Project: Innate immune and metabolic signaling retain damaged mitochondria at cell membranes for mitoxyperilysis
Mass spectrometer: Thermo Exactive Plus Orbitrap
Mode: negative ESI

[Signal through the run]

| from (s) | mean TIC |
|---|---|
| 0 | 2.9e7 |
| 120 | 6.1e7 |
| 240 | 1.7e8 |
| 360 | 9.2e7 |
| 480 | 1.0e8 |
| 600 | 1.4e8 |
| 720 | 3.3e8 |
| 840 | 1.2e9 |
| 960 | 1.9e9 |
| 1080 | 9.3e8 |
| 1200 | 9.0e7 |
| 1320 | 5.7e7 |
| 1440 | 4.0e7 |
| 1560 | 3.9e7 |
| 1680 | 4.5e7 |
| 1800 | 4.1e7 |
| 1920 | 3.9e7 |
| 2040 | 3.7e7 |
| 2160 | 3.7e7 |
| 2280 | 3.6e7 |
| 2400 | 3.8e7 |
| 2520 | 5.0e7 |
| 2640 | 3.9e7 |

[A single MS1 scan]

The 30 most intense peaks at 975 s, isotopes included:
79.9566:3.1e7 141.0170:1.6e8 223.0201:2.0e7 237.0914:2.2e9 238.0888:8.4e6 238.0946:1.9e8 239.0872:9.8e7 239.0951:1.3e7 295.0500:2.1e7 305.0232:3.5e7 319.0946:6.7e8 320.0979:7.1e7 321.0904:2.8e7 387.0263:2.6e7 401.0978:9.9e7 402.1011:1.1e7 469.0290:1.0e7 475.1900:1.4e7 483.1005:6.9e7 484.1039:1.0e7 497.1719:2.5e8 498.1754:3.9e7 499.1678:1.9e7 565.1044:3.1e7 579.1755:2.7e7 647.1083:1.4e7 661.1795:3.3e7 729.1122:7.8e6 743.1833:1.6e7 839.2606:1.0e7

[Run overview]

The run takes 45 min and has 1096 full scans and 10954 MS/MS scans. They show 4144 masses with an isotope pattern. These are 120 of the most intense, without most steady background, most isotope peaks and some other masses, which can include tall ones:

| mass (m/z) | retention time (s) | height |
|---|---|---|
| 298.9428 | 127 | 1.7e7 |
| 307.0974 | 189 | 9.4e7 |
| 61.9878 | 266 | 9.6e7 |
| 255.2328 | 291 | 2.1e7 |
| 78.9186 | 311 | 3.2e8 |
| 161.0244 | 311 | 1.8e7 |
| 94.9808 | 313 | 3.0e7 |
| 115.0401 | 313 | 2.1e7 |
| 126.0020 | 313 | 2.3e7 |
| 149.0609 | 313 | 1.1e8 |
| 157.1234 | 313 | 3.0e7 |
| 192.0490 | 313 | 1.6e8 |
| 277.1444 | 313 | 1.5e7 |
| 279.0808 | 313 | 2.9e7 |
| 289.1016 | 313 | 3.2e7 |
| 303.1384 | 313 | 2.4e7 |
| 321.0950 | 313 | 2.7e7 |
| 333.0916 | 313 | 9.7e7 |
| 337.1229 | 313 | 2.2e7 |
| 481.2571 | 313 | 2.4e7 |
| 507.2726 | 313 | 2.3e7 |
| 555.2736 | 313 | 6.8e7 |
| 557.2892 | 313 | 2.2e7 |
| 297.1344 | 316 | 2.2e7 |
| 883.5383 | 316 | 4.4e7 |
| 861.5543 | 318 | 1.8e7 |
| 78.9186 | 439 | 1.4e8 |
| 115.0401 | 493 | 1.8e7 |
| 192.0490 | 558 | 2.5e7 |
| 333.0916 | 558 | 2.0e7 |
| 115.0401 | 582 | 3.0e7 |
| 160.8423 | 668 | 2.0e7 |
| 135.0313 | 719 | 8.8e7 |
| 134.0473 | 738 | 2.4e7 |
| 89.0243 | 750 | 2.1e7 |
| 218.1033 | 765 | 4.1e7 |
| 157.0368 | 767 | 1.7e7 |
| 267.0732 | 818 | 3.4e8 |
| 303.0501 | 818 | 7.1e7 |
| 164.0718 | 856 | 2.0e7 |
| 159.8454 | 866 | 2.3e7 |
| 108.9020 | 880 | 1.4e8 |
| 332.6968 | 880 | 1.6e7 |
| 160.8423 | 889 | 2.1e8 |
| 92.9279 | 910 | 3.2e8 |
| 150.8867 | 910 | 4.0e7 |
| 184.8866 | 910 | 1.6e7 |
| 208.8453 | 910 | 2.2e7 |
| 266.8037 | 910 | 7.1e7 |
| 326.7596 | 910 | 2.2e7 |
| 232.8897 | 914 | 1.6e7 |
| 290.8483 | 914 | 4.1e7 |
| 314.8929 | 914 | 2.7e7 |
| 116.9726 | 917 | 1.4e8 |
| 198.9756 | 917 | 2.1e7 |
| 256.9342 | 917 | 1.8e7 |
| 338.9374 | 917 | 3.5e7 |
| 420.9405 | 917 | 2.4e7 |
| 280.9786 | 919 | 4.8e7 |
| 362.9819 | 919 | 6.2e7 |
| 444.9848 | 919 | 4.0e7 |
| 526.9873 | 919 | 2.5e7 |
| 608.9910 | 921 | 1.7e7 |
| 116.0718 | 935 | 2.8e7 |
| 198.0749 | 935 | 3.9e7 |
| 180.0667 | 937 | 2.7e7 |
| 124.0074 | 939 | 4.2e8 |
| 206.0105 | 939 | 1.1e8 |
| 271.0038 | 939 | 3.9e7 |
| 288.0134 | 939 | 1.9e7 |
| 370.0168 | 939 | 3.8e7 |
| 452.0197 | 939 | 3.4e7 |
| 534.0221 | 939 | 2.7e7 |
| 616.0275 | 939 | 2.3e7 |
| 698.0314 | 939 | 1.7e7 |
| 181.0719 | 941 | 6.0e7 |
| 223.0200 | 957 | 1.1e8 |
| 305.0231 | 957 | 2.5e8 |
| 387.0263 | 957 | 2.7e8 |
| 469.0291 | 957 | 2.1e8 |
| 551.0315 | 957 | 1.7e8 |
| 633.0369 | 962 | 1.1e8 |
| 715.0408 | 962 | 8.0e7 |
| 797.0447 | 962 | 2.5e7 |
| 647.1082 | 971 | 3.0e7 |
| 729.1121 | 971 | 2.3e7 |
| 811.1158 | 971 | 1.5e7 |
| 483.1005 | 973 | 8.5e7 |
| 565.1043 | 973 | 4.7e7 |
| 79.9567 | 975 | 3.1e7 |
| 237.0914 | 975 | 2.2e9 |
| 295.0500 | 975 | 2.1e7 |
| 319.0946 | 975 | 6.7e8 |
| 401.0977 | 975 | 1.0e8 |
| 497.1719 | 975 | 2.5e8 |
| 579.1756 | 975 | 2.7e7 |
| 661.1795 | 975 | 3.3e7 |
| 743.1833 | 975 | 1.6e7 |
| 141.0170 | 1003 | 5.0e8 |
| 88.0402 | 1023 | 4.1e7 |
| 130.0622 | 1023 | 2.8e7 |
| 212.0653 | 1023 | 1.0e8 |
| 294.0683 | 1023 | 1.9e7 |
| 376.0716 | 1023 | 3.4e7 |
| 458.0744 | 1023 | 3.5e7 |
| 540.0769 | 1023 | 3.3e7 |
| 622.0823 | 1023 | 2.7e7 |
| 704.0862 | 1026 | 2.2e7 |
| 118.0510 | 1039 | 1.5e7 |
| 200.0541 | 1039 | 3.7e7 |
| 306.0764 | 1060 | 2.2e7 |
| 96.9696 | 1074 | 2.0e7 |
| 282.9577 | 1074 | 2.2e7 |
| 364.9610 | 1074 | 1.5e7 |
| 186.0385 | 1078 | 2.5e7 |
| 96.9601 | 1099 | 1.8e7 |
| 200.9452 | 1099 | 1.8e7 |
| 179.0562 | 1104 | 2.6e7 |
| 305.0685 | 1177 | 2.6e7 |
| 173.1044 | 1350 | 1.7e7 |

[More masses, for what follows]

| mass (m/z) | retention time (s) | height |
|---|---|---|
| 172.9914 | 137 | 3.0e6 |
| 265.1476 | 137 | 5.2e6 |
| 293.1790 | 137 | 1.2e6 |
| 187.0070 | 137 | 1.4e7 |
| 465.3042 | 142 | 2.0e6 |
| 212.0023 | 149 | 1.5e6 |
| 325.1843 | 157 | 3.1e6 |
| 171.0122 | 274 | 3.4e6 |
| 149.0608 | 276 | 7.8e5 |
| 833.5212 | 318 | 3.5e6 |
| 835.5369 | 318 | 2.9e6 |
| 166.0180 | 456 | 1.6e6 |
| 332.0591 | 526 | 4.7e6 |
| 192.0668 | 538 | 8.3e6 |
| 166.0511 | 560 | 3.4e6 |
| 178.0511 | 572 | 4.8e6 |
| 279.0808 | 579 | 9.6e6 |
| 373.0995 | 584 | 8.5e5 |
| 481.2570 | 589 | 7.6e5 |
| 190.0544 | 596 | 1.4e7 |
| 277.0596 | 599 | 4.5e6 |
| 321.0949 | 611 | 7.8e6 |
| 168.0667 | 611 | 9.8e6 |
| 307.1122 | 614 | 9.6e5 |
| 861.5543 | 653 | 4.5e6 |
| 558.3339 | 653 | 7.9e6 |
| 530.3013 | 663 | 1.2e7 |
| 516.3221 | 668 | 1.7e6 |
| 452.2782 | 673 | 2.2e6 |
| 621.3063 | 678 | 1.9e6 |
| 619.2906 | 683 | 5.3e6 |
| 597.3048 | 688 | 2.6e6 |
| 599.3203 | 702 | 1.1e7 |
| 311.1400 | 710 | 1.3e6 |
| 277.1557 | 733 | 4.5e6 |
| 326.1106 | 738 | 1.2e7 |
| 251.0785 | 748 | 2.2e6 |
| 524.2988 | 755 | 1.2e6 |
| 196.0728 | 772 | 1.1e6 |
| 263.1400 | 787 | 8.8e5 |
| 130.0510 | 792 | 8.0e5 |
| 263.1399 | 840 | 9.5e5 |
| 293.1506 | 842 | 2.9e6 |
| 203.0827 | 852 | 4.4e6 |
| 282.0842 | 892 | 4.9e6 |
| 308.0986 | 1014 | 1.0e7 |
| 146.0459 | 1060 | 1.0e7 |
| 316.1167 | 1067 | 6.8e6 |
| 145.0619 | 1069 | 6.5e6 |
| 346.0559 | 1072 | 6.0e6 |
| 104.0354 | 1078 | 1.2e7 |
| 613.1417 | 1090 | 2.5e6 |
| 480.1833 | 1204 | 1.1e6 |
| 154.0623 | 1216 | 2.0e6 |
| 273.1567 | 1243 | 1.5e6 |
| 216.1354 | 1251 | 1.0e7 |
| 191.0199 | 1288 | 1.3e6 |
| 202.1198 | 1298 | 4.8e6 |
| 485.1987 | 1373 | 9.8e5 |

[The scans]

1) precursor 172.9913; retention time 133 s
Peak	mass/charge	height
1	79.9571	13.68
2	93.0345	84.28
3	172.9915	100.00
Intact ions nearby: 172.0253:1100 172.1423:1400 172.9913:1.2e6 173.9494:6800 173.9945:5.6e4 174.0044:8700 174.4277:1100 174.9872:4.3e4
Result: C6H6O4S, seen as [M-H]-; assigned to Phenylsulfate, O=S(=O)(O)Oc1ccccc1. (p = 0.91). Class: Organic sulfuric acids and derivatives.
Candidates for C6H6O4S [M-H]-, with the chance of each: Phenylsulfate, O=S(=O)(O)Oc1ccccc1, p=0.91; not listed, p=0.09
Fragment ions: 93.0345: C6H5O-; 172.9915: C6H5O4S- (precursor)

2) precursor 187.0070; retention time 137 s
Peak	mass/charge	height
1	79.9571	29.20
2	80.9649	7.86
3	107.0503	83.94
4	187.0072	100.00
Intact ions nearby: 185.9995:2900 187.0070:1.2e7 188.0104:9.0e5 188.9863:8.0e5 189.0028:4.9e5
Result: [M-H]- of C7H8O4S, probably p-Cresol sulfate, Cc1ccc(OS(=O)(=O)O)cc1. (p = 0.74). Class: Organic sulfuric acids and derivatives.
Candidates for C7H8O4S [M-H]-, with the chance of each: p-Cresol sulfate, Cc1ccc(OS(=O)(=O)O)cc1, p=0.74; o-cresol sulfate, Cc1ccccc1OS(=O)(=O)O, p=0.05; not listed, p=0.21
Fragment ions: 80.9649: HO3S-; 107.0503: C7H7O-; 187.0072: C7H7O4S- (precursor)

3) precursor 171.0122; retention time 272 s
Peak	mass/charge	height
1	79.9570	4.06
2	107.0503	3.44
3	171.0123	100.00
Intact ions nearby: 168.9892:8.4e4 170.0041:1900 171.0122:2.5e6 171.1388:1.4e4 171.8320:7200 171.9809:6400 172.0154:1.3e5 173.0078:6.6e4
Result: [M-H]- of C7H8O3S, probably p-Toluenesulfonic acid, Cc1ccc(S(=O)(=O)O)cc1. (p = 0.88). Class: Benzene and substituted derivatives.
Candidates for C7H8O3S [M-H]-, with the chance of each: p-Toluenesulfonic acid, Cc1ccc(S(=O)(=O)O)cc1, p=0.88; 2-Methylbenzenesulfonic acid, Cc1ccccc1S(=O)(=O)O, p=0.05; not listed, p=0.07
Fragment ions: 107.0503: C7H7O-; 171.0123: C7H7O3S- (precursor)

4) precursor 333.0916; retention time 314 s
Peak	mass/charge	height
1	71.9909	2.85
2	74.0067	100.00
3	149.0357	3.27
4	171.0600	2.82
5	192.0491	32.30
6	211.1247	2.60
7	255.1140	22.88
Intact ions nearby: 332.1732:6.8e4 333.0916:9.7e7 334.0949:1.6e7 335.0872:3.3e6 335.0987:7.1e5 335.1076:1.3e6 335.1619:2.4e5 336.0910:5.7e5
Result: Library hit: Penicillin G; C16H18N2O4S; [M-H]-; C(C(=O)NC1C(=O)N2C1SC(C)(C)C2C(=O)O)c1ccccc1.
Fragment ions: 71.9909: C2H2NS-; 74.0067: C2H4NS-; 149.0357: C7H5N2O2-; 171.0600: C7H11N2OS-; 192.0491: C10H10NOS-; 211.1247: C14H15N2-; 255.1140: C15H15N2O2-

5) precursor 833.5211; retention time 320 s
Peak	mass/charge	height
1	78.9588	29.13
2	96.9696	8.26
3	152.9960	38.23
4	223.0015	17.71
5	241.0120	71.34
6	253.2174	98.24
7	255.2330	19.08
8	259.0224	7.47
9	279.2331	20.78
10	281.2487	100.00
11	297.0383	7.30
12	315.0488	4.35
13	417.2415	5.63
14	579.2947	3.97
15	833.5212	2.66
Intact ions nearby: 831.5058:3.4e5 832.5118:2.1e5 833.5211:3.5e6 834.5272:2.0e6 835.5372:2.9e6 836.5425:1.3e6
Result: [M-H]- of PI 16:1_18:1, C43H79O13P (rule-based lipid annotation).
Fragment ions: 78.9588: O3P-; 96.9696: H2O4P-; 152.9960: C3H6O5P-; 223.0015: C6H8O7P-; 241.0120: C6H10O8P-; 253.2174: C16H29O2-; 255.2330: C16H31O2-; 259.0224: C6H12O9P-; 279.2331: C18H31O2-; 281.2487: C18H33O2-; 297.0383: C9H14O9P-; 315.0488: C9H16O10P-; 417.2415: C21H38O6P-; 833.5212: C43H78O13P- (precursor)

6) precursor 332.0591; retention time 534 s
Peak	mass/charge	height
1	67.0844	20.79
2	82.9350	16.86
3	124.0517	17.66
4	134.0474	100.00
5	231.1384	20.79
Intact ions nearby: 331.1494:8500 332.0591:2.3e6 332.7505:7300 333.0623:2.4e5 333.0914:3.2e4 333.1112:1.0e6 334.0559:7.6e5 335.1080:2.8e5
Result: C11H15N5O3S, seen as [M+Cl]-; assigned to 5'-methylthioadenosine, CSCC1OC(n2cnc3c(N)ncnc32)C(O)C1O. (p = 0.90).
Candidates for C11H15N5O3S [M+Cl]-, with the chance of each: 5'-methylthioadenosine, CSCC1OC(n2cnc3c(N)ncnc32)C(O)C1O, p=0.90; not listed, p=0.10
Fragment ions: 124.0517: C5H6N3O-; 134.0474: C5H4N5- deprotonated adenine

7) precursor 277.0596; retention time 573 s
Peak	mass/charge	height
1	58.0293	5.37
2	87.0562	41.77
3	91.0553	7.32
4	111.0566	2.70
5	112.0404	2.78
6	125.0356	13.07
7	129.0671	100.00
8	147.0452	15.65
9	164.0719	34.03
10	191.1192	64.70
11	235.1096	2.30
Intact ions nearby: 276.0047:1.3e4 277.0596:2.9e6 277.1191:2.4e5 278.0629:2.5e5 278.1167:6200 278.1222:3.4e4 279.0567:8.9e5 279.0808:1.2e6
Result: [M+Cl]- of C10H14N2O5, probably Thymidine, Cc1cn(C2CC(O)C(CO)O2)c(=O)[nH]c1=O. (p = 0.86).
Candidates for C10H14N2O5 [M+Cl]-, with the chance of each: Thymidine, Cc1cn(C2CC(O)C(CO)O2)c(=O)[nH]c1=O, p=0.86; not listed, p=0.14
Fragment ions: 58.0293: C2H4NO-; 87.0562: C3H7N2O-; 91.0553: C7H7-; 125.0356: C5H5N2O2-; 129.0671: C5H9N2O2-; 147.0452: C9H7O2-; 164.0719: C9H10NO2-

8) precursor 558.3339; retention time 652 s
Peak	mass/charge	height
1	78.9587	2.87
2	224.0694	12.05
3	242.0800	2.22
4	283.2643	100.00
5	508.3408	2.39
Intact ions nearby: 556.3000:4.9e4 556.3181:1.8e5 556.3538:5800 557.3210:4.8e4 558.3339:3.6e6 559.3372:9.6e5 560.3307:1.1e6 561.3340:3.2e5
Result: Probably LPC 18:0, C26H54NO7P, as [M+Cl]-. (p = 0.83).
Fragment ions: 283.2643: C18H35O2-

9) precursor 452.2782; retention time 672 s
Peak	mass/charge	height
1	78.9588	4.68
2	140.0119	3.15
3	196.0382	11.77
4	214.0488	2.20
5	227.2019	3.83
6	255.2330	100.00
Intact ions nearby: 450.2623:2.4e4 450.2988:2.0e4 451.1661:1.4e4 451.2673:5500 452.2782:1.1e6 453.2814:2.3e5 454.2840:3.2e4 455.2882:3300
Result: Level 3: LPE 16:0 | C21H44NO7P | [M-H]-. Branching and the place of the chain on the backbone are not determined.
Fragment ions: 78.9588: O3P-; 196.0382: C5H11NO5P-; 255.2330: C16H31O2-

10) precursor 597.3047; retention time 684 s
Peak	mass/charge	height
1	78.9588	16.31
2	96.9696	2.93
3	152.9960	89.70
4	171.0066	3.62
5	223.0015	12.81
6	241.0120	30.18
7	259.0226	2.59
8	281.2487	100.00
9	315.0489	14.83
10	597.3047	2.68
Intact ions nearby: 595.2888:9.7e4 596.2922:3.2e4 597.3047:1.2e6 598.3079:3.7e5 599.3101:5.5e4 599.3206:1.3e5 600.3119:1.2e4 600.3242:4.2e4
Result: LPI 18:1, C27H51O12P, [M-H]-; lysophosphatidylinositol by its class-specific fragments. The chain is known only by its carbons and double bonds.
Fragment ions: 78.9588: O3P-; 152.9960: C3H6O5P-; 223.0015: C6H8O7P-; 241.0120: C6H10O8P-; 281.2487: C18H33O2-; 315.0489: C9H16O10P-; 597.3047: C27H50O12P- (precursor)

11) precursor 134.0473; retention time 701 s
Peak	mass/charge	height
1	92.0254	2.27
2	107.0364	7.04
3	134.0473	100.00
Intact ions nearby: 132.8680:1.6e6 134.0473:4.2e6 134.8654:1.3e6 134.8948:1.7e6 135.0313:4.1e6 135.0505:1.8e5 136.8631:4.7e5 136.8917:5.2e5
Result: [M-H]- of C5H5N5, probably Adenine, Nc1nc[nH]c2ncnc1-2. (p = 0.80).
Candidates for C5H5N5 [M-H]-, with the chance of each: Adenine, Nc1nc[nH]c2ncnc1-2, p=0.80; 3H-imidazo[4,5-b]pyrazin-5-amine, Nc1cnc2nc[nH]c2n1, p=0.04; 2-Aminopurine, Nc1ncc2[nH]cnc2n1, p=0.04; not listed, p=0.12
Fragment ions: 92.0254: C4H2N3-; 107.0364: C4H3N4-; 134.0473: C5H4N5- (precursor)

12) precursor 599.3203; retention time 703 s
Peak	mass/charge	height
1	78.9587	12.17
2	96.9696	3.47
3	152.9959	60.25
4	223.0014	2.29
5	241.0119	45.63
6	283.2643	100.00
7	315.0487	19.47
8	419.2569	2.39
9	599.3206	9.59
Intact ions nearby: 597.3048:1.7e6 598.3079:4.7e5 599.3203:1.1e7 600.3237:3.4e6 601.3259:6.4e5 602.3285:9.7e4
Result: LPI 18:0, C27H53O12P, [M-H]-; lysophosphatidylinositol by its class-specific fragments.
Fragment ions: 78.9587: O3P-; 152.9959: C3H6O5P-; 241.0119: C6H10O8P-; 283.2643: C18H35O2-; 315.0487: C9H16O10P-; 599.3206: C27H52O12P- (precursor)

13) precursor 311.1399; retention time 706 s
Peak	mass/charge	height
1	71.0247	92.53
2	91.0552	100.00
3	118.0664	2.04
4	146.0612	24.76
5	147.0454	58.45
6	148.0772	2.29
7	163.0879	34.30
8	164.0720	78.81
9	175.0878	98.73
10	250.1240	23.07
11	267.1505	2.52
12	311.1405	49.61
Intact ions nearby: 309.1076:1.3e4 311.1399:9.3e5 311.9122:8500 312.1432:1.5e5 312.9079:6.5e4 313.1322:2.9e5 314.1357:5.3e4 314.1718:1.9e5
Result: [M-H]- of C18H20N2O3: Phe-Phe, NC(Cc1ccccc1)C(=O)NC(Cc1ccccc1)C(=O)O, or an isomer much like it. (p = 0.97). Class: Carboxylic acids and derivatives.
Fragment ions: 71.0247: C2H3N2O-; 91.0552: C7H7-; 146.0612: C9H8NO-; 147.0454: C9H7O2-; 163.0879: C9H11N2O-; 164.0720: C9H10NO2-; 175.0878: C10H11N2O-; 250.1240: C17H16NO-; 311.1405: C18H19N2O3- (precursor)

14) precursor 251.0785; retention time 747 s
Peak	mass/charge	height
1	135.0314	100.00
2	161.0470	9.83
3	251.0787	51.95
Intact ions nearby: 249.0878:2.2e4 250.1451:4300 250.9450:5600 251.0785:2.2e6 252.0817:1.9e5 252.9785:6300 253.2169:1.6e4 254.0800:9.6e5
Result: [M-H]- of C10H12N4O4, probably Deoxyinosine, O=c1[nH]cnc2c1ncn2C1CC(O)C(CO)O1. (p = 0.75). Class: Purine nucleosides.
Candidates for C10H12N4O4 [M-H]-, with the chance of each: Deoxyinosine, O=c1[nH]cnc2c1ncn2C1CC(O)C(CO)O1, p=0.75; not listed, p=0.25
Fragment ions: 135.0314: C5H3N4O-; 161.0470: C7H5N4O-; 251.0787: C10H11N4O4- (precursor)

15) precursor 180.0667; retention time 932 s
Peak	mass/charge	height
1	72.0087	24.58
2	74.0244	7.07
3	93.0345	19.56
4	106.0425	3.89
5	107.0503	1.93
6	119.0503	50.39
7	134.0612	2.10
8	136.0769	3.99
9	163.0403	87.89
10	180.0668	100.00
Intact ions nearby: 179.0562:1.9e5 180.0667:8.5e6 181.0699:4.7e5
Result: [M-H]-, C9H11NO3, OC(=O)C(N)Cc1ccc(O)cc1, Tyrosine [level 2]. Compound class: Organic acids and derivatives > Carboxylic acids and derivatives.
Fragment ions: 72.0087: C2H2NO2-; 74.0244: C2H4NO2- glycinate; 93.0345: C6H5O-; 107.0503: C7H7O-; 119.0503: C8H7O-; 134.0612: C8H8NO-; 136.0769: C8H10NO-; 163.0403: C9H7O3-; 180.0668: C9H10NO3- (precursor)

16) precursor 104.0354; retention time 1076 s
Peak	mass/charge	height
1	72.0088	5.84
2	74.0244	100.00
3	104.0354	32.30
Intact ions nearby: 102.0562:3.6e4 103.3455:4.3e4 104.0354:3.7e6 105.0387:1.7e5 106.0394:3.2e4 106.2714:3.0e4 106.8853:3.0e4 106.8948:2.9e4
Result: C3H7NO3, seen as [M-H]-; assigned to SERINE, NC(CO)C(=O)O. (p = 0.91). Class: Carboxylic acids and derivatives.
Candidates for C3H7NO3 [M-H]-, with the chance of each: SERINE, NC(CO)C(=O)O, p=0.91; not listed, p=0.09
Fragment ions: 72.0088: C2H2NO2-; 74.0244: C2H4NO2- glycinate; 104.0354: C3H6NO3- (precursor)

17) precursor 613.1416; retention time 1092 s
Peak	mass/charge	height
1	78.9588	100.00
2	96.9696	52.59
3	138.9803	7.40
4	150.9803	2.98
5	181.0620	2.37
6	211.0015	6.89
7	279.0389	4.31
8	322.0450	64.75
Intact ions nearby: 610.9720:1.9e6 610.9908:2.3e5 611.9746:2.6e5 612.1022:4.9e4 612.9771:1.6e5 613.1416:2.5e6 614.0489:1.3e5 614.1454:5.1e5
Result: [M-H]- of C20H31N4O16P, probably CMP-N-acetyl-beta-neuraminate, CC(=O)NC1C(O)CC(OP(=O)(O)OCC2OC(n3ccc(N)nc3=O)C(O)C2O)(C(=O)O)OC1C(O)C(O)CO. (p = 0.76). Class: Pyrimidine nucleotides.
Candidates for C20H31N4O16P [M-H]-, with the chance of each: CMP-N-acetyl-beta-neuraminate, CC(=O)NC1C(O)CC(OP(=O)(O)OCC2OC(n3ccc(N)nc3=O)C(O)C2O)(C(=O)O)OC1C(O)C(O)CO, p=0.76; not listed, p=0.24
Fragment ions: 78.9588: O3P- metaphosphate; 96.9696: H2O4P- dihydrogen phosphate; 138.9803: C2H4O5P-; 211.0015: C5H8O7P-; 279.0389: C8H12N2O7P-; 322.0450: C9H13N3O8P-

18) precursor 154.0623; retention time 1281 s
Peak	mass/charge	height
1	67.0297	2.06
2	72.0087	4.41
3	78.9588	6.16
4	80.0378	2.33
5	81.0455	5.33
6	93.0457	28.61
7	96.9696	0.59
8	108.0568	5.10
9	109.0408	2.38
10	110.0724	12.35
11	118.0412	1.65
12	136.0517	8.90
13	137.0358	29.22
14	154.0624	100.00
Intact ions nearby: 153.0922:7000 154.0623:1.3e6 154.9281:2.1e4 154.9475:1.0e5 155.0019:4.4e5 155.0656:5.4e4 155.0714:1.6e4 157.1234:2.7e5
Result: histidine, C6H9N3O2, [M-H]-, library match (level 2). SMILES NC(Cc1cnc[nH]1)C(=O)O. Class: Carboxylic acids and derivatives.
Fragment ions: 67.0297: C3H3N2-; 72.0087: C2H2NO2-; 81.0455: C4H5N2-; 93.0457: C5H5N2-; 108.0568: C5H6N3-; 109.0408: C5H5N2O-; 110.0724: C5H8N3-; 118.0412: C6H4N3-; 136.0517: C6H6N3O-; 137.0358: C6H5N2O2-; 154.0624: C6H8N3O2- (precursor)

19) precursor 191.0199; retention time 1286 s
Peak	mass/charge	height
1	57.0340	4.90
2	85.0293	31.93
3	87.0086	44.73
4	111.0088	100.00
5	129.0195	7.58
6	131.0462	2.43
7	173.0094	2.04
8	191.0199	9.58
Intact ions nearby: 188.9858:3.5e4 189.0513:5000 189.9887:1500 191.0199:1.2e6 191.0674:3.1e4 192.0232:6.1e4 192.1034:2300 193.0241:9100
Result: Level 2: Citric acid | C6H8O7 | [M-H]- | O=C(O)CC(O)(CC(=O)O)C(=O)O. Belongs to Carboxylic acids and derivatives.
Fragment ions: 57.0340: C3H5O-; 85.0293: C4H5O2-; 87.0086: C3H3O3-; 111.0088: C5H3O3-; 129.0195: C5H5O4-; 173.0094: C6H5O6-; 191.0199: C6H7O7- (precursor)

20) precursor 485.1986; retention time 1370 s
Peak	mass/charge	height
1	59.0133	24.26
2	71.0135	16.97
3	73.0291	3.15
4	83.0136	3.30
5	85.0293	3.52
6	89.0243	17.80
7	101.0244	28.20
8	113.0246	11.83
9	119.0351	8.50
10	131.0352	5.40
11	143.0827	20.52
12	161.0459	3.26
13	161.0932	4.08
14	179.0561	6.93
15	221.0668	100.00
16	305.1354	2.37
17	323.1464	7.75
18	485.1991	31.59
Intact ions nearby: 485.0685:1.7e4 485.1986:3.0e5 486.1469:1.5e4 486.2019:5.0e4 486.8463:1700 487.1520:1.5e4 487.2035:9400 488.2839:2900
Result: Tentatively Glucosylgalactosyl hydroxylysine, NCC(CCC(N)C(=O)O)OC1OC(CO)C(O)C(O)C1OC1OC(CO)C(O)C(O)C1O or a related isomer (C18H34N2O13, [M-H]-). (p = 0.54).
Candidates for C18H34N2O13 [M-H]-, with the chance of each: Glucosylgalactosyl hydroxylysine, NCC(CCC(N)C(=O)O)OC1OC(CO)C(O)C(O)C1OC1OC(CO)C(O)C(O)C1O, p=0.35; 3''-deamino-3''-hydroxykanamycin X, NC1CC(N)C(OC2OC(CO)C(O)C(O)C2O)C(O)C1OC1OC(CO)C(O)C(O)C1O, p=0.07; not listed, p=0.58
Fragment ions: 59.0133: C2H3O2-; 71.0135: C3H3O2-; 89.0243: C3H5O3-; 101.0244: C4H5O3-; 113.0246: C5H5O3-; 119.0351: C4H7O4-; 131.0352: C5H7O4-; 143.0827: C6H11N2O2-; 161.0932: C6H13N2O3-; 179.0561: C6H11O6-; 221.0668: C8H13O7-; 323.1464: C12H23N2O8-; 485.1991: C18H33N2O13- (precursor)

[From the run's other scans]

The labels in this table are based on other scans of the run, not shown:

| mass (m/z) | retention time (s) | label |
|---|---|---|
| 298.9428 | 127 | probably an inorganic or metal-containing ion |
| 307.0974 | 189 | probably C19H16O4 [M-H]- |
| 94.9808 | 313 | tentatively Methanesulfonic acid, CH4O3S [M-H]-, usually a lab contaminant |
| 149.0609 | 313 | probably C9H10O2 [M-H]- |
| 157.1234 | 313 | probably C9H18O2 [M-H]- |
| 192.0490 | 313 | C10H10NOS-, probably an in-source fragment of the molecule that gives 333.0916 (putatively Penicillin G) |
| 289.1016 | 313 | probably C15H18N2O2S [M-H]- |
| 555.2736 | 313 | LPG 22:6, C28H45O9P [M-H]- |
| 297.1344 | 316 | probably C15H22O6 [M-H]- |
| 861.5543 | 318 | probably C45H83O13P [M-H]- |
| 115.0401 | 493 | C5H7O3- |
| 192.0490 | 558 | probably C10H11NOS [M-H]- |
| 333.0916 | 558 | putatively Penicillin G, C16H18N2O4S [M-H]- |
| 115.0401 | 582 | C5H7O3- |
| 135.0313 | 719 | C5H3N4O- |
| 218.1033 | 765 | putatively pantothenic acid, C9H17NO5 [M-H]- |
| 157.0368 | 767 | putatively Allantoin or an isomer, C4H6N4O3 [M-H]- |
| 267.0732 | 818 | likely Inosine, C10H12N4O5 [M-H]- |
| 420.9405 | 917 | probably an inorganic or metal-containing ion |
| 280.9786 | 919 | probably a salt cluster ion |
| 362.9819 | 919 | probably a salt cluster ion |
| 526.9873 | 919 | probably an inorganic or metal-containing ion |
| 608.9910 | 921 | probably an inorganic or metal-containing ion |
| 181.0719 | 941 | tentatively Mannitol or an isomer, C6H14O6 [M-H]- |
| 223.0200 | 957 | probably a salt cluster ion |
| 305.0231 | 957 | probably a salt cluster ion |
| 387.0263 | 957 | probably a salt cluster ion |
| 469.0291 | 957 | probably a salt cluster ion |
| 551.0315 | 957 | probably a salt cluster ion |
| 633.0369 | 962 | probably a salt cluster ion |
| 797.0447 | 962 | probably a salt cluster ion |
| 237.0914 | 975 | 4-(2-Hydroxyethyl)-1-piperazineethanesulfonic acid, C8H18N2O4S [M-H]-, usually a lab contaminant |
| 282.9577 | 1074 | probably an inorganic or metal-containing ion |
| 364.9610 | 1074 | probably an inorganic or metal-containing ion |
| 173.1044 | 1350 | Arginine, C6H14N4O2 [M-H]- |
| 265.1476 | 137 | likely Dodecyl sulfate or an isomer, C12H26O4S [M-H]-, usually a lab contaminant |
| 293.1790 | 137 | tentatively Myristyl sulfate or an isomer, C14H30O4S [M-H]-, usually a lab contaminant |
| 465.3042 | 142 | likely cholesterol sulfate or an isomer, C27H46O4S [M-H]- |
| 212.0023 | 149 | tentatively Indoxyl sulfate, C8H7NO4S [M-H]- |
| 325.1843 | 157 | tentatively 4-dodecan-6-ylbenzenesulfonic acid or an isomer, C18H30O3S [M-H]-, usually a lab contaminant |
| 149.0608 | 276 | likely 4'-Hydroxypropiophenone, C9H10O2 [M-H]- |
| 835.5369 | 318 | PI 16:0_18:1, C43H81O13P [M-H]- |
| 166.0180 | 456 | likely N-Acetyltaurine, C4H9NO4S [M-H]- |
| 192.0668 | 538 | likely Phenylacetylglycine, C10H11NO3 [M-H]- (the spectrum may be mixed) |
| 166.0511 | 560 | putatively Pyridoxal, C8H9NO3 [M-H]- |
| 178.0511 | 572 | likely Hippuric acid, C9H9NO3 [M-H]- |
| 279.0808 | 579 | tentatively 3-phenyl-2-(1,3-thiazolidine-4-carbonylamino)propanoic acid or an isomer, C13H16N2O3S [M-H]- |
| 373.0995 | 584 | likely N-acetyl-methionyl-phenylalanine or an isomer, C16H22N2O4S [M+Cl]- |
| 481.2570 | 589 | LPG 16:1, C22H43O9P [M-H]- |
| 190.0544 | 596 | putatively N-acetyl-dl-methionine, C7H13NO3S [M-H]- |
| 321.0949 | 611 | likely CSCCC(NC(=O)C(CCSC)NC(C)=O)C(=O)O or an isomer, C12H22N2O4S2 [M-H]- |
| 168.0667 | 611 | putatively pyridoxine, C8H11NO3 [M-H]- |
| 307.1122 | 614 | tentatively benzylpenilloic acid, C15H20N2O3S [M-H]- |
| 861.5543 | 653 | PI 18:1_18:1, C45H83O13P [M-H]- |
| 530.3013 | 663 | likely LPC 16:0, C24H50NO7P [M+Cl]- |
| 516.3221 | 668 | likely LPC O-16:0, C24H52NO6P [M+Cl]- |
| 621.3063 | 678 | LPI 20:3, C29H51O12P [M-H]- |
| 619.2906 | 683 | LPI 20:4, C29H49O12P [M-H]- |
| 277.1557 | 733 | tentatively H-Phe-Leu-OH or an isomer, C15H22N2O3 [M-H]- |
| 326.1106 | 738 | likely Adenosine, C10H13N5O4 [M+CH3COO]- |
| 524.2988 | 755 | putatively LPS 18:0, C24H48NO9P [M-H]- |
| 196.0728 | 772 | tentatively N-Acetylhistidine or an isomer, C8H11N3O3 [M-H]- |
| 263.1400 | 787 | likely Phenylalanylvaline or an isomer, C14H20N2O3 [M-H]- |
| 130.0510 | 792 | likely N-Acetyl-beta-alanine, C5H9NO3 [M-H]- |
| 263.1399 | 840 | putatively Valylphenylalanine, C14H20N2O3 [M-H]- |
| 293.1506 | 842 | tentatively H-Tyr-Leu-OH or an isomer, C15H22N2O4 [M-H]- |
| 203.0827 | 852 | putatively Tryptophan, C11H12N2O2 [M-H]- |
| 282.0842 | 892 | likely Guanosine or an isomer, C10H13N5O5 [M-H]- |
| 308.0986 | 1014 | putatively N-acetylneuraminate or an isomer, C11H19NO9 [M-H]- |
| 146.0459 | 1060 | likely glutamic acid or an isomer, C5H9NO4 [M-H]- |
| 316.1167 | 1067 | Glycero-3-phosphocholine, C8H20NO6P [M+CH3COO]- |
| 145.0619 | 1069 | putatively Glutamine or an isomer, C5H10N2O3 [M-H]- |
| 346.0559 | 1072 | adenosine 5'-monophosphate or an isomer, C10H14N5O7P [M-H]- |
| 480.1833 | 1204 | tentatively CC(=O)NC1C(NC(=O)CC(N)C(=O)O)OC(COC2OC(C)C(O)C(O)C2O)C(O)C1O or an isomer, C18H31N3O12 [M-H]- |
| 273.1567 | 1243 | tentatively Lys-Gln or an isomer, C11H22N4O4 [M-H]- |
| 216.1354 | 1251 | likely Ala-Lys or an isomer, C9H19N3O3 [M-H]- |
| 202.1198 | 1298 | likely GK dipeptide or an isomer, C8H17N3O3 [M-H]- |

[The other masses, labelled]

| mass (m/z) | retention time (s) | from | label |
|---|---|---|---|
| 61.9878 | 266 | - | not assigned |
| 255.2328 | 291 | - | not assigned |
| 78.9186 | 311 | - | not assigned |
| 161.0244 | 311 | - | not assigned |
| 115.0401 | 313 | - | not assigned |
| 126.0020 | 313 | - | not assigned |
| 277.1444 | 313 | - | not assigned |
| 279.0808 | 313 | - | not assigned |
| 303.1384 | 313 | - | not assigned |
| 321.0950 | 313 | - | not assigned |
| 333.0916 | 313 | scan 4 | putatively Penicillin G, C16H18N2O4S [M-H]- |
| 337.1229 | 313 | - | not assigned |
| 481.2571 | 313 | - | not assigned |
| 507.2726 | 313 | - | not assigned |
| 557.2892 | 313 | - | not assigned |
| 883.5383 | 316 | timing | probably [M+Na-2H]- of the molecule that gives 861.5543 (C45H83O13P) |
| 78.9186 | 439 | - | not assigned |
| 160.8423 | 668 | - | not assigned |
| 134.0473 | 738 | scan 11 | likely Adenine, C5H5N5 [M-H]- |
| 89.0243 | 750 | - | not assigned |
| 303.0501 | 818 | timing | probably [M+Cl]- of the molecule that gives 267.0732 (likely Inosine) |
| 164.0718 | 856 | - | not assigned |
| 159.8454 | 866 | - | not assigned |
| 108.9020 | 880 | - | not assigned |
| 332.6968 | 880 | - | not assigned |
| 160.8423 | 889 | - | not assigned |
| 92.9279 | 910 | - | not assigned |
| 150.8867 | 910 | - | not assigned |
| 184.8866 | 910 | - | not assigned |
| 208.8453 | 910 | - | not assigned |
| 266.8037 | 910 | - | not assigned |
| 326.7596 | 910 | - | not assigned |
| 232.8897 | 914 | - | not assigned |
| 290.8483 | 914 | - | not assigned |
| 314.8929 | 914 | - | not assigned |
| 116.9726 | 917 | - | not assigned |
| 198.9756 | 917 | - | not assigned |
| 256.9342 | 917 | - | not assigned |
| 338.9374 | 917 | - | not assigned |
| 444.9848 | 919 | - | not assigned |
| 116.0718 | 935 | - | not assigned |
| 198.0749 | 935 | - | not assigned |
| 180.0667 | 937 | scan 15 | putatively Tyrosine, C9H11NO3 [M-H]- |
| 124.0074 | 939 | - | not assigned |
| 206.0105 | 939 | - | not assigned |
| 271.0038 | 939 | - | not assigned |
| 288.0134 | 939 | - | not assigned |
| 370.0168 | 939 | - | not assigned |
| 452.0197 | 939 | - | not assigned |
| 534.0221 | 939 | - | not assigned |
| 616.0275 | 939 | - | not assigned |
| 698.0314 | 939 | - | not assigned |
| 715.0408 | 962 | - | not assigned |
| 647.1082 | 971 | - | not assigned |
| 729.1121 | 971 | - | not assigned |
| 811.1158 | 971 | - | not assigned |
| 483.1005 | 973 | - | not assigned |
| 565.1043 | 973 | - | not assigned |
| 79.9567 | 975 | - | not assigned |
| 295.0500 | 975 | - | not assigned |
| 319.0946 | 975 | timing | probably [M-H+CH3COONa]- of the molecule that gives 237.0914 (C8H18N2O4S), usually a lab contaminant |
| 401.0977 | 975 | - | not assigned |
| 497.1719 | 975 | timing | probably [2M+Na-2H]- of the molecule that gives 237.0914 (C8H18N2O4S), usually a lab contaminant |
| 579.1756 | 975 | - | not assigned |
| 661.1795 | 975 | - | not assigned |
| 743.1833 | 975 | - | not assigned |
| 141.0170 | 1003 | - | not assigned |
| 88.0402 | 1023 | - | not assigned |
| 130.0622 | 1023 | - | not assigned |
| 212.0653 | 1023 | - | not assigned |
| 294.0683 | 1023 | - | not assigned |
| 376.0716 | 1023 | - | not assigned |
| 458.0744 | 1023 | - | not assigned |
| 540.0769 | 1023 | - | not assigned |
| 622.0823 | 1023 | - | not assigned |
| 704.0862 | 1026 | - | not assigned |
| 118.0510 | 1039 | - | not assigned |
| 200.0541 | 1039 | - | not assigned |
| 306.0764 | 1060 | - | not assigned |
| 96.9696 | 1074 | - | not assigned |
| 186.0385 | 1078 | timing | probably [M-H+CH3COONa]- of the molecule that gives 104.0354 (SERINE) |
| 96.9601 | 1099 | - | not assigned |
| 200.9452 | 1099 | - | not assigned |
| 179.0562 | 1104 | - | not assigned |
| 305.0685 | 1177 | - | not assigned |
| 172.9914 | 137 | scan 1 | Phenylsulfate, C6H6O4S [M-H]- |
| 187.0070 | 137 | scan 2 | likely p-Cresol sulfate, C7H8O4S [M-H]- |
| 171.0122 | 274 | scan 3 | likely p-Toluenesulfonic acid, C7H8O3S [M-H]-, usually a lab contaminant |
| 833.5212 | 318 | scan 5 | PI 16:1_18:1, C43H79O13P [M-H]- |
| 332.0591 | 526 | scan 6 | 5'-methylthioadenosine, C11H15N5O3S [M+Cl]- |
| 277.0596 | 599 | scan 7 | likely Thymidine, C10H14N2O5 [M+Cl]- |
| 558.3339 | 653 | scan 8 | likely LPC 18:0, C26H54NO7P [M+Cl]- |
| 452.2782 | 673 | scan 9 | LPE 16:0, C21H44NO7P [M-H]- |
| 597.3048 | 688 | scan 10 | LPI 18:1, C27H51O12P [M-H]- |
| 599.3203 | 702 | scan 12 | LPI 18:0, C27H53O12P [M-H]- |
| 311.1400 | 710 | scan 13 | Phe-Phe or an isomer, C18H20N2O3 [M-H]- |
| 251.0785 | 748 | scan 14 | likely Deoxyinosine, C10H12N4O4 [M-H]- |
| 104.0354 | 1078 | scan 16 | SERINE, C3H7NO3 [M-H]- |
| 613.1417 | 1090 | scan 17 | likely CMP-N-acetyl-beta-neuraminate, C20H31N4O16P [M-H]- |
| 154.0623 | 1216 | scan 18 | putatively histidine, C6H9N3O2 [M-H]- |
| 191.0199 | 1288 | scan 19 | putatively Citric acid, C6H8O7 [M-H]- |
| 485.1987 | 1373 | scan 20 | tentatively Glucosylgalactosyl hydroxylysine or an isomer, C18H34N2O13 [M-H]- |

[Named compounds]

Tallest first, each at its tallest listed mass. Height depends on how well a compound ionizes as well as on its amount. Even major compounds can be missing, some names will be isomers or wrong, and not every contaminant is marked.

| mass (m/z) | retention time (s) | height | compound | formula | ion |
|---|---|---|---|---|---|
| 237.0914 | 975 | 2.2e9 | 4-(2-Hydroxyethyl)-1-piperazineethanesulfonic acid, usually a lab contaminant | C8H18N2O4S | [M-H]- |
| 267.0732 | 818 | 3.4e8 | likely Inosine | C10H12N4O5 | [M-H]- |
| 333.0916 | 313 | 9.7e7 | putatively Penicillin G | C16H18N2O4S | [M-H]- |
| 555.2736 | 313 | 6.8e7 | LPG 22:6 | C28H45O9P | [M-H]- |
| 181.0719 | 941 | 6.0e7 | tentatively Mannitol or an isomer | C6H14O6 | [M-H]- |
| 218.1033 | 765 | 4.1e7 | putatively pantothenic acid | C9H17NO5 | [M-H]- |
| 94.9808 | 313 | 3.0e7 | tentatively Methanesulfonic acid, usually a lab contaminant | CH4O3S | [M-H]- |
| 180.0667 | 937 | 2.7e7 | putatively Tyrosine | C9H11NO3 | [M-H]- |
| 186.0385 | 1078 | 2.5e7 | SERINE | C3H7NO3 | probably [M-H+CH3COONa]- |
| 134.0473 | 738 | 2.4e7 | likely Adenine | C5H5N5 | [M-H]- |
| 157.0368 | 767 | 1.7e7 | putatively Allantoin or an isomer | C4H6N4O3 | [M-H]- |
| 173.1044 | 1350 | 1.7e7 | Arginine | C6H14N4O2 | [M-H]- |
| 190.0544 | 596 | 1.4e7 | putatively N-acetyl-dl-methionine | C7H13NO3S | [M-H]- |
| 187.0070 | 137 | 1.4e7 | likely p-Cresol sulfate | C7H8O4S | [M-H]- |
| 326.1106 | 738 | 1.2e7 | likely Adenosine | C10H13N5O4 | [M+CH3COO]- |
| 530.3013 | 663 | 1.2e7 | likely LPC 16:0 | C24H50NO7P | [M+Cl]- |
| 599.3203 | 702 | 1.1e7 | LPI 18:0 | C27H53O12P | [M-H]- |
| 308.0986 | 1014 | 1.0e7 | putatively N-acetylneuraminate or an isomer | C11H19NO9 | [M-H]- |
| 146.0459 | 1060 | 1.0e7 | likely glutamic acid or an isomer | C5H9NO4 | [M-H]- |
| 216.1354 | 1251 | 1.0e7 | likely Ala-Lys or an isomer | C9H19N3O3 | [M-H]- |
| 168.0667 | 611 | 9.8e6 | putatively pyridoxine | C8H11NO3 | [M-H]- |
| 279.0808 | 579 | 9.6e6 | tentatively 3-phenyl-2-(1,3-thiazolidine-4-carbonylamino)propanoic acid or an isomer | C13H16N2O3S | [M-H]- |
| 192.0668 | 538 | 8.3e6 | likely Phenylacetylglycine (the spectrum may be mixed) | C10H11NO3 | [M-H]- |
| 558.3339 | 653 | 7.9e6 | likely LPC 18:0 | C26H54NO7P | [M+Cl]- |
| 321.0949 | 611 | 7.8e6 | likely CSCCC(NC(=O)C(CCSC)NC(C)=O)C(=O)O or an isomer | C12H22N2O4S2 | [M-H]- |
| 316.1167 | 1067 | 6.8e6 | Glycero-3-phosphocholine | C8H20NO6P | [M+CH3COO]- |
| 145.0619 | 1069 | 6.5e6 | putatively Glutamine or an isomer | C5H10N2O3 | [M-H]- |
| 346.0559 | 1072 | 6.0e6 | adenosine 5'-monophosphate or an isomer | C10H14N5O7P | [M-H]- |
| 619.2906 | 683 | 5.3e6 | LPI 20:4 | C29H49O12P | [M-H]- |
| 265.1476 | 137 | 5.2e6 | likely Dodecyl sulfate or an isomer, usually a lab contaminant | C12H26O4S | [M-H]- |
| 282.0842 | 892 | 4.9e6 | likely Guanosine or an isomer | C10H13N5O5 | [M-H]- |
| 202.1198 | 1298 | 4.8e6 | likely GK dipeptide or an isomer | C8H17N3O3 | [M-H]- |
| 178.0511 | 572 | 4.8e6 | likely Hippuric acid | C9H9NO3 | [M-H]- |
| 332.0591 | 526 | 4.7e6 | 5'-methylthioadenosine | C11H15N5O3S | [M+Cl]- |
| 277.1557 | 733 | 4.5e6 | tentatively H-Phe-Leu-OH or an isomer | C15H22N2O3 | [M-H]- |
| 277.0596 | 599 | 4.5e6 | likely Thymidine | C10H14N2O5 | [M+Cl]- |
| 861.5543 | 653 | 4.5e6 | PI 18:1_18:1 | C45H83O13P | [M-H]- |
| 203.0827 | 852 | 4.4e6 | putatively Tryptophan | C11H12N2O2 | [M-H]- |
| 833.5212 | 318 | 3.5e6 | PI 16:1_18:1 | C43H79O13P | [M-H]- |
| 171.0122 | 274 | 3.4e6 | likely p-Toluenesulfonic acid, usually a lab contaminant | C7H8O3S | [M-H]- |
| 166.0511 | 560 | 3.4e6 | putatively Pyridoxal | C8H9NO3 | [M-H]- |
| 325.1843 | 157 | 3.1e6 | tentatively 4-dodecan-6-ylbenzenesulfonic acid or an isomer, usually a lab contaminant | C18H30O3S | [M-H]- |
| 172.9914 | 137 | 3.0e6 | Phenylsulfate | C6H6O4S | [M-H]- |
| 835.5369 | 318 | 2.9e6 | PI 16:0_18:1 | C43H81O13P | [M-H]- |
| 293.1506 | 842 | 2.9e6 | tentatively H-Tyr-Leu-OH or an isomer | C15H22N2O4 | [M-H]- |
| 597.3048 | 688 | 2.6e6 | LPI 18:1 | C27H51O12P | [M-H]- |
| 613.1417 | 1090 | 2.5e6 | likely CMP-N-acetyl-beta-neuraminate | C20H31N4O16P | [M-H]- |
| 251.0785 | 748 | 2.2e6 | likely Deoxyinosine | C10H12N4O4 | [M-H]- |
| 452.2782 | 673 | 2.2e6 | LPE 16:0 | C21H44NO7P | [M-H]- |
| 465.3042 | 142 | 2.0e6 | likely cholesterol sulfate or an isomer | C27H46O4S | [M-H]- |
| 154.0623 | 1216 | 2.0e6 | putatively histidine | C6H9N3O2 | [M-H]- |
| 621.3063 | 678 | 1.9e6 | LPI 20:3 | C29H51O12P | [M-H]- |
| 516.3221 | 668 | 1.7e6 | likely LPC O-16:0 | C24H52NO6P | [M+Cl]- |
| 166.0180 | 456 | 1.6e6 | likely N-Acetyltaurine | C4H9NO4S | [M-H]- |
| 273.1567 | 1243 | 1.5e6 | tentatively Lys-Gln or an isomer | C11H22N4O4 | [M-H]- |
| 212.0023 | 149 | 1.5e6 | tentatively Indoxyl sulfate | C8H7NO4S | [M-H]- |
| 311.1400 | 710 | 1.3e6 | Phe-Phe or an isomer | C18H20N2O3 | [M-H]- |
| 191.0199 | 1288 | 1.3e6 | putatively Citric acid | C6H8O7 | [M-H]- |
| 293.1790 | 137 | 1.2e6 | tentatively Myristyl sulfate or an isomer, usually a lab contaminant | C14H30O4S | [M-H]- |
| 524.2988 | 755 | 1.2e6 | putatively LPS 18:0 | C24H48NO9P | [M-H]- |
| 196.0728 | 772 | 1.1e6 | tentatively N-Acetylhistidine or an isomer | C8H11N3O3 | [M-H]- |
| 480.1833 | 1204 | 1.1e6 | tentatively CC(=O)NC1C(NC(=O)CC(N)C(=O)O)OC(COC2OC(C)C(O)C(O)C2O)C(O)C1O or an isomer | C18H31N3O12 | [M-H]- |
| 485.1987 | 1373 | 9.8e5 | tentatively Glucosylgalactosyl hydroxylysine or an isomer | C18H34N2O13 | [M-H]- |
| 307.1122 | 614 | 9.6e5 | tentatively benzylpenilloic acid | C15H20N2O3S | [M-H]- |
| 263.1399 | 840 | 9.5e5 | putatively Valylphenylalanine | C14H20N2O3 | [M-H]- |
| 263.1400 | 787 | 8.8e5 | likely Phenylalanylvaline or an isomer | C14H20N2O3 | [M-H]- |
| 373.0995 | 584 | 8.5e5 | likely N-acetyl-methionyl-phenylalanine or an isomer | C16H22N2O4S | [M+Cl]- |
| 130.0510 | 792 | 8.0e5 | likely N-Acetyl-beta-alanine | C5H9NO3 | [M-H]- |
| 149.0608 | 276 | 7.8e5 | likely 4'-Hydroxypropiophenone | C9H10O2 | [M-H]- |
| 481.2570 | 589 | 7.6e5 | LPG 16:1 | C22H43O9P | [M-H]- |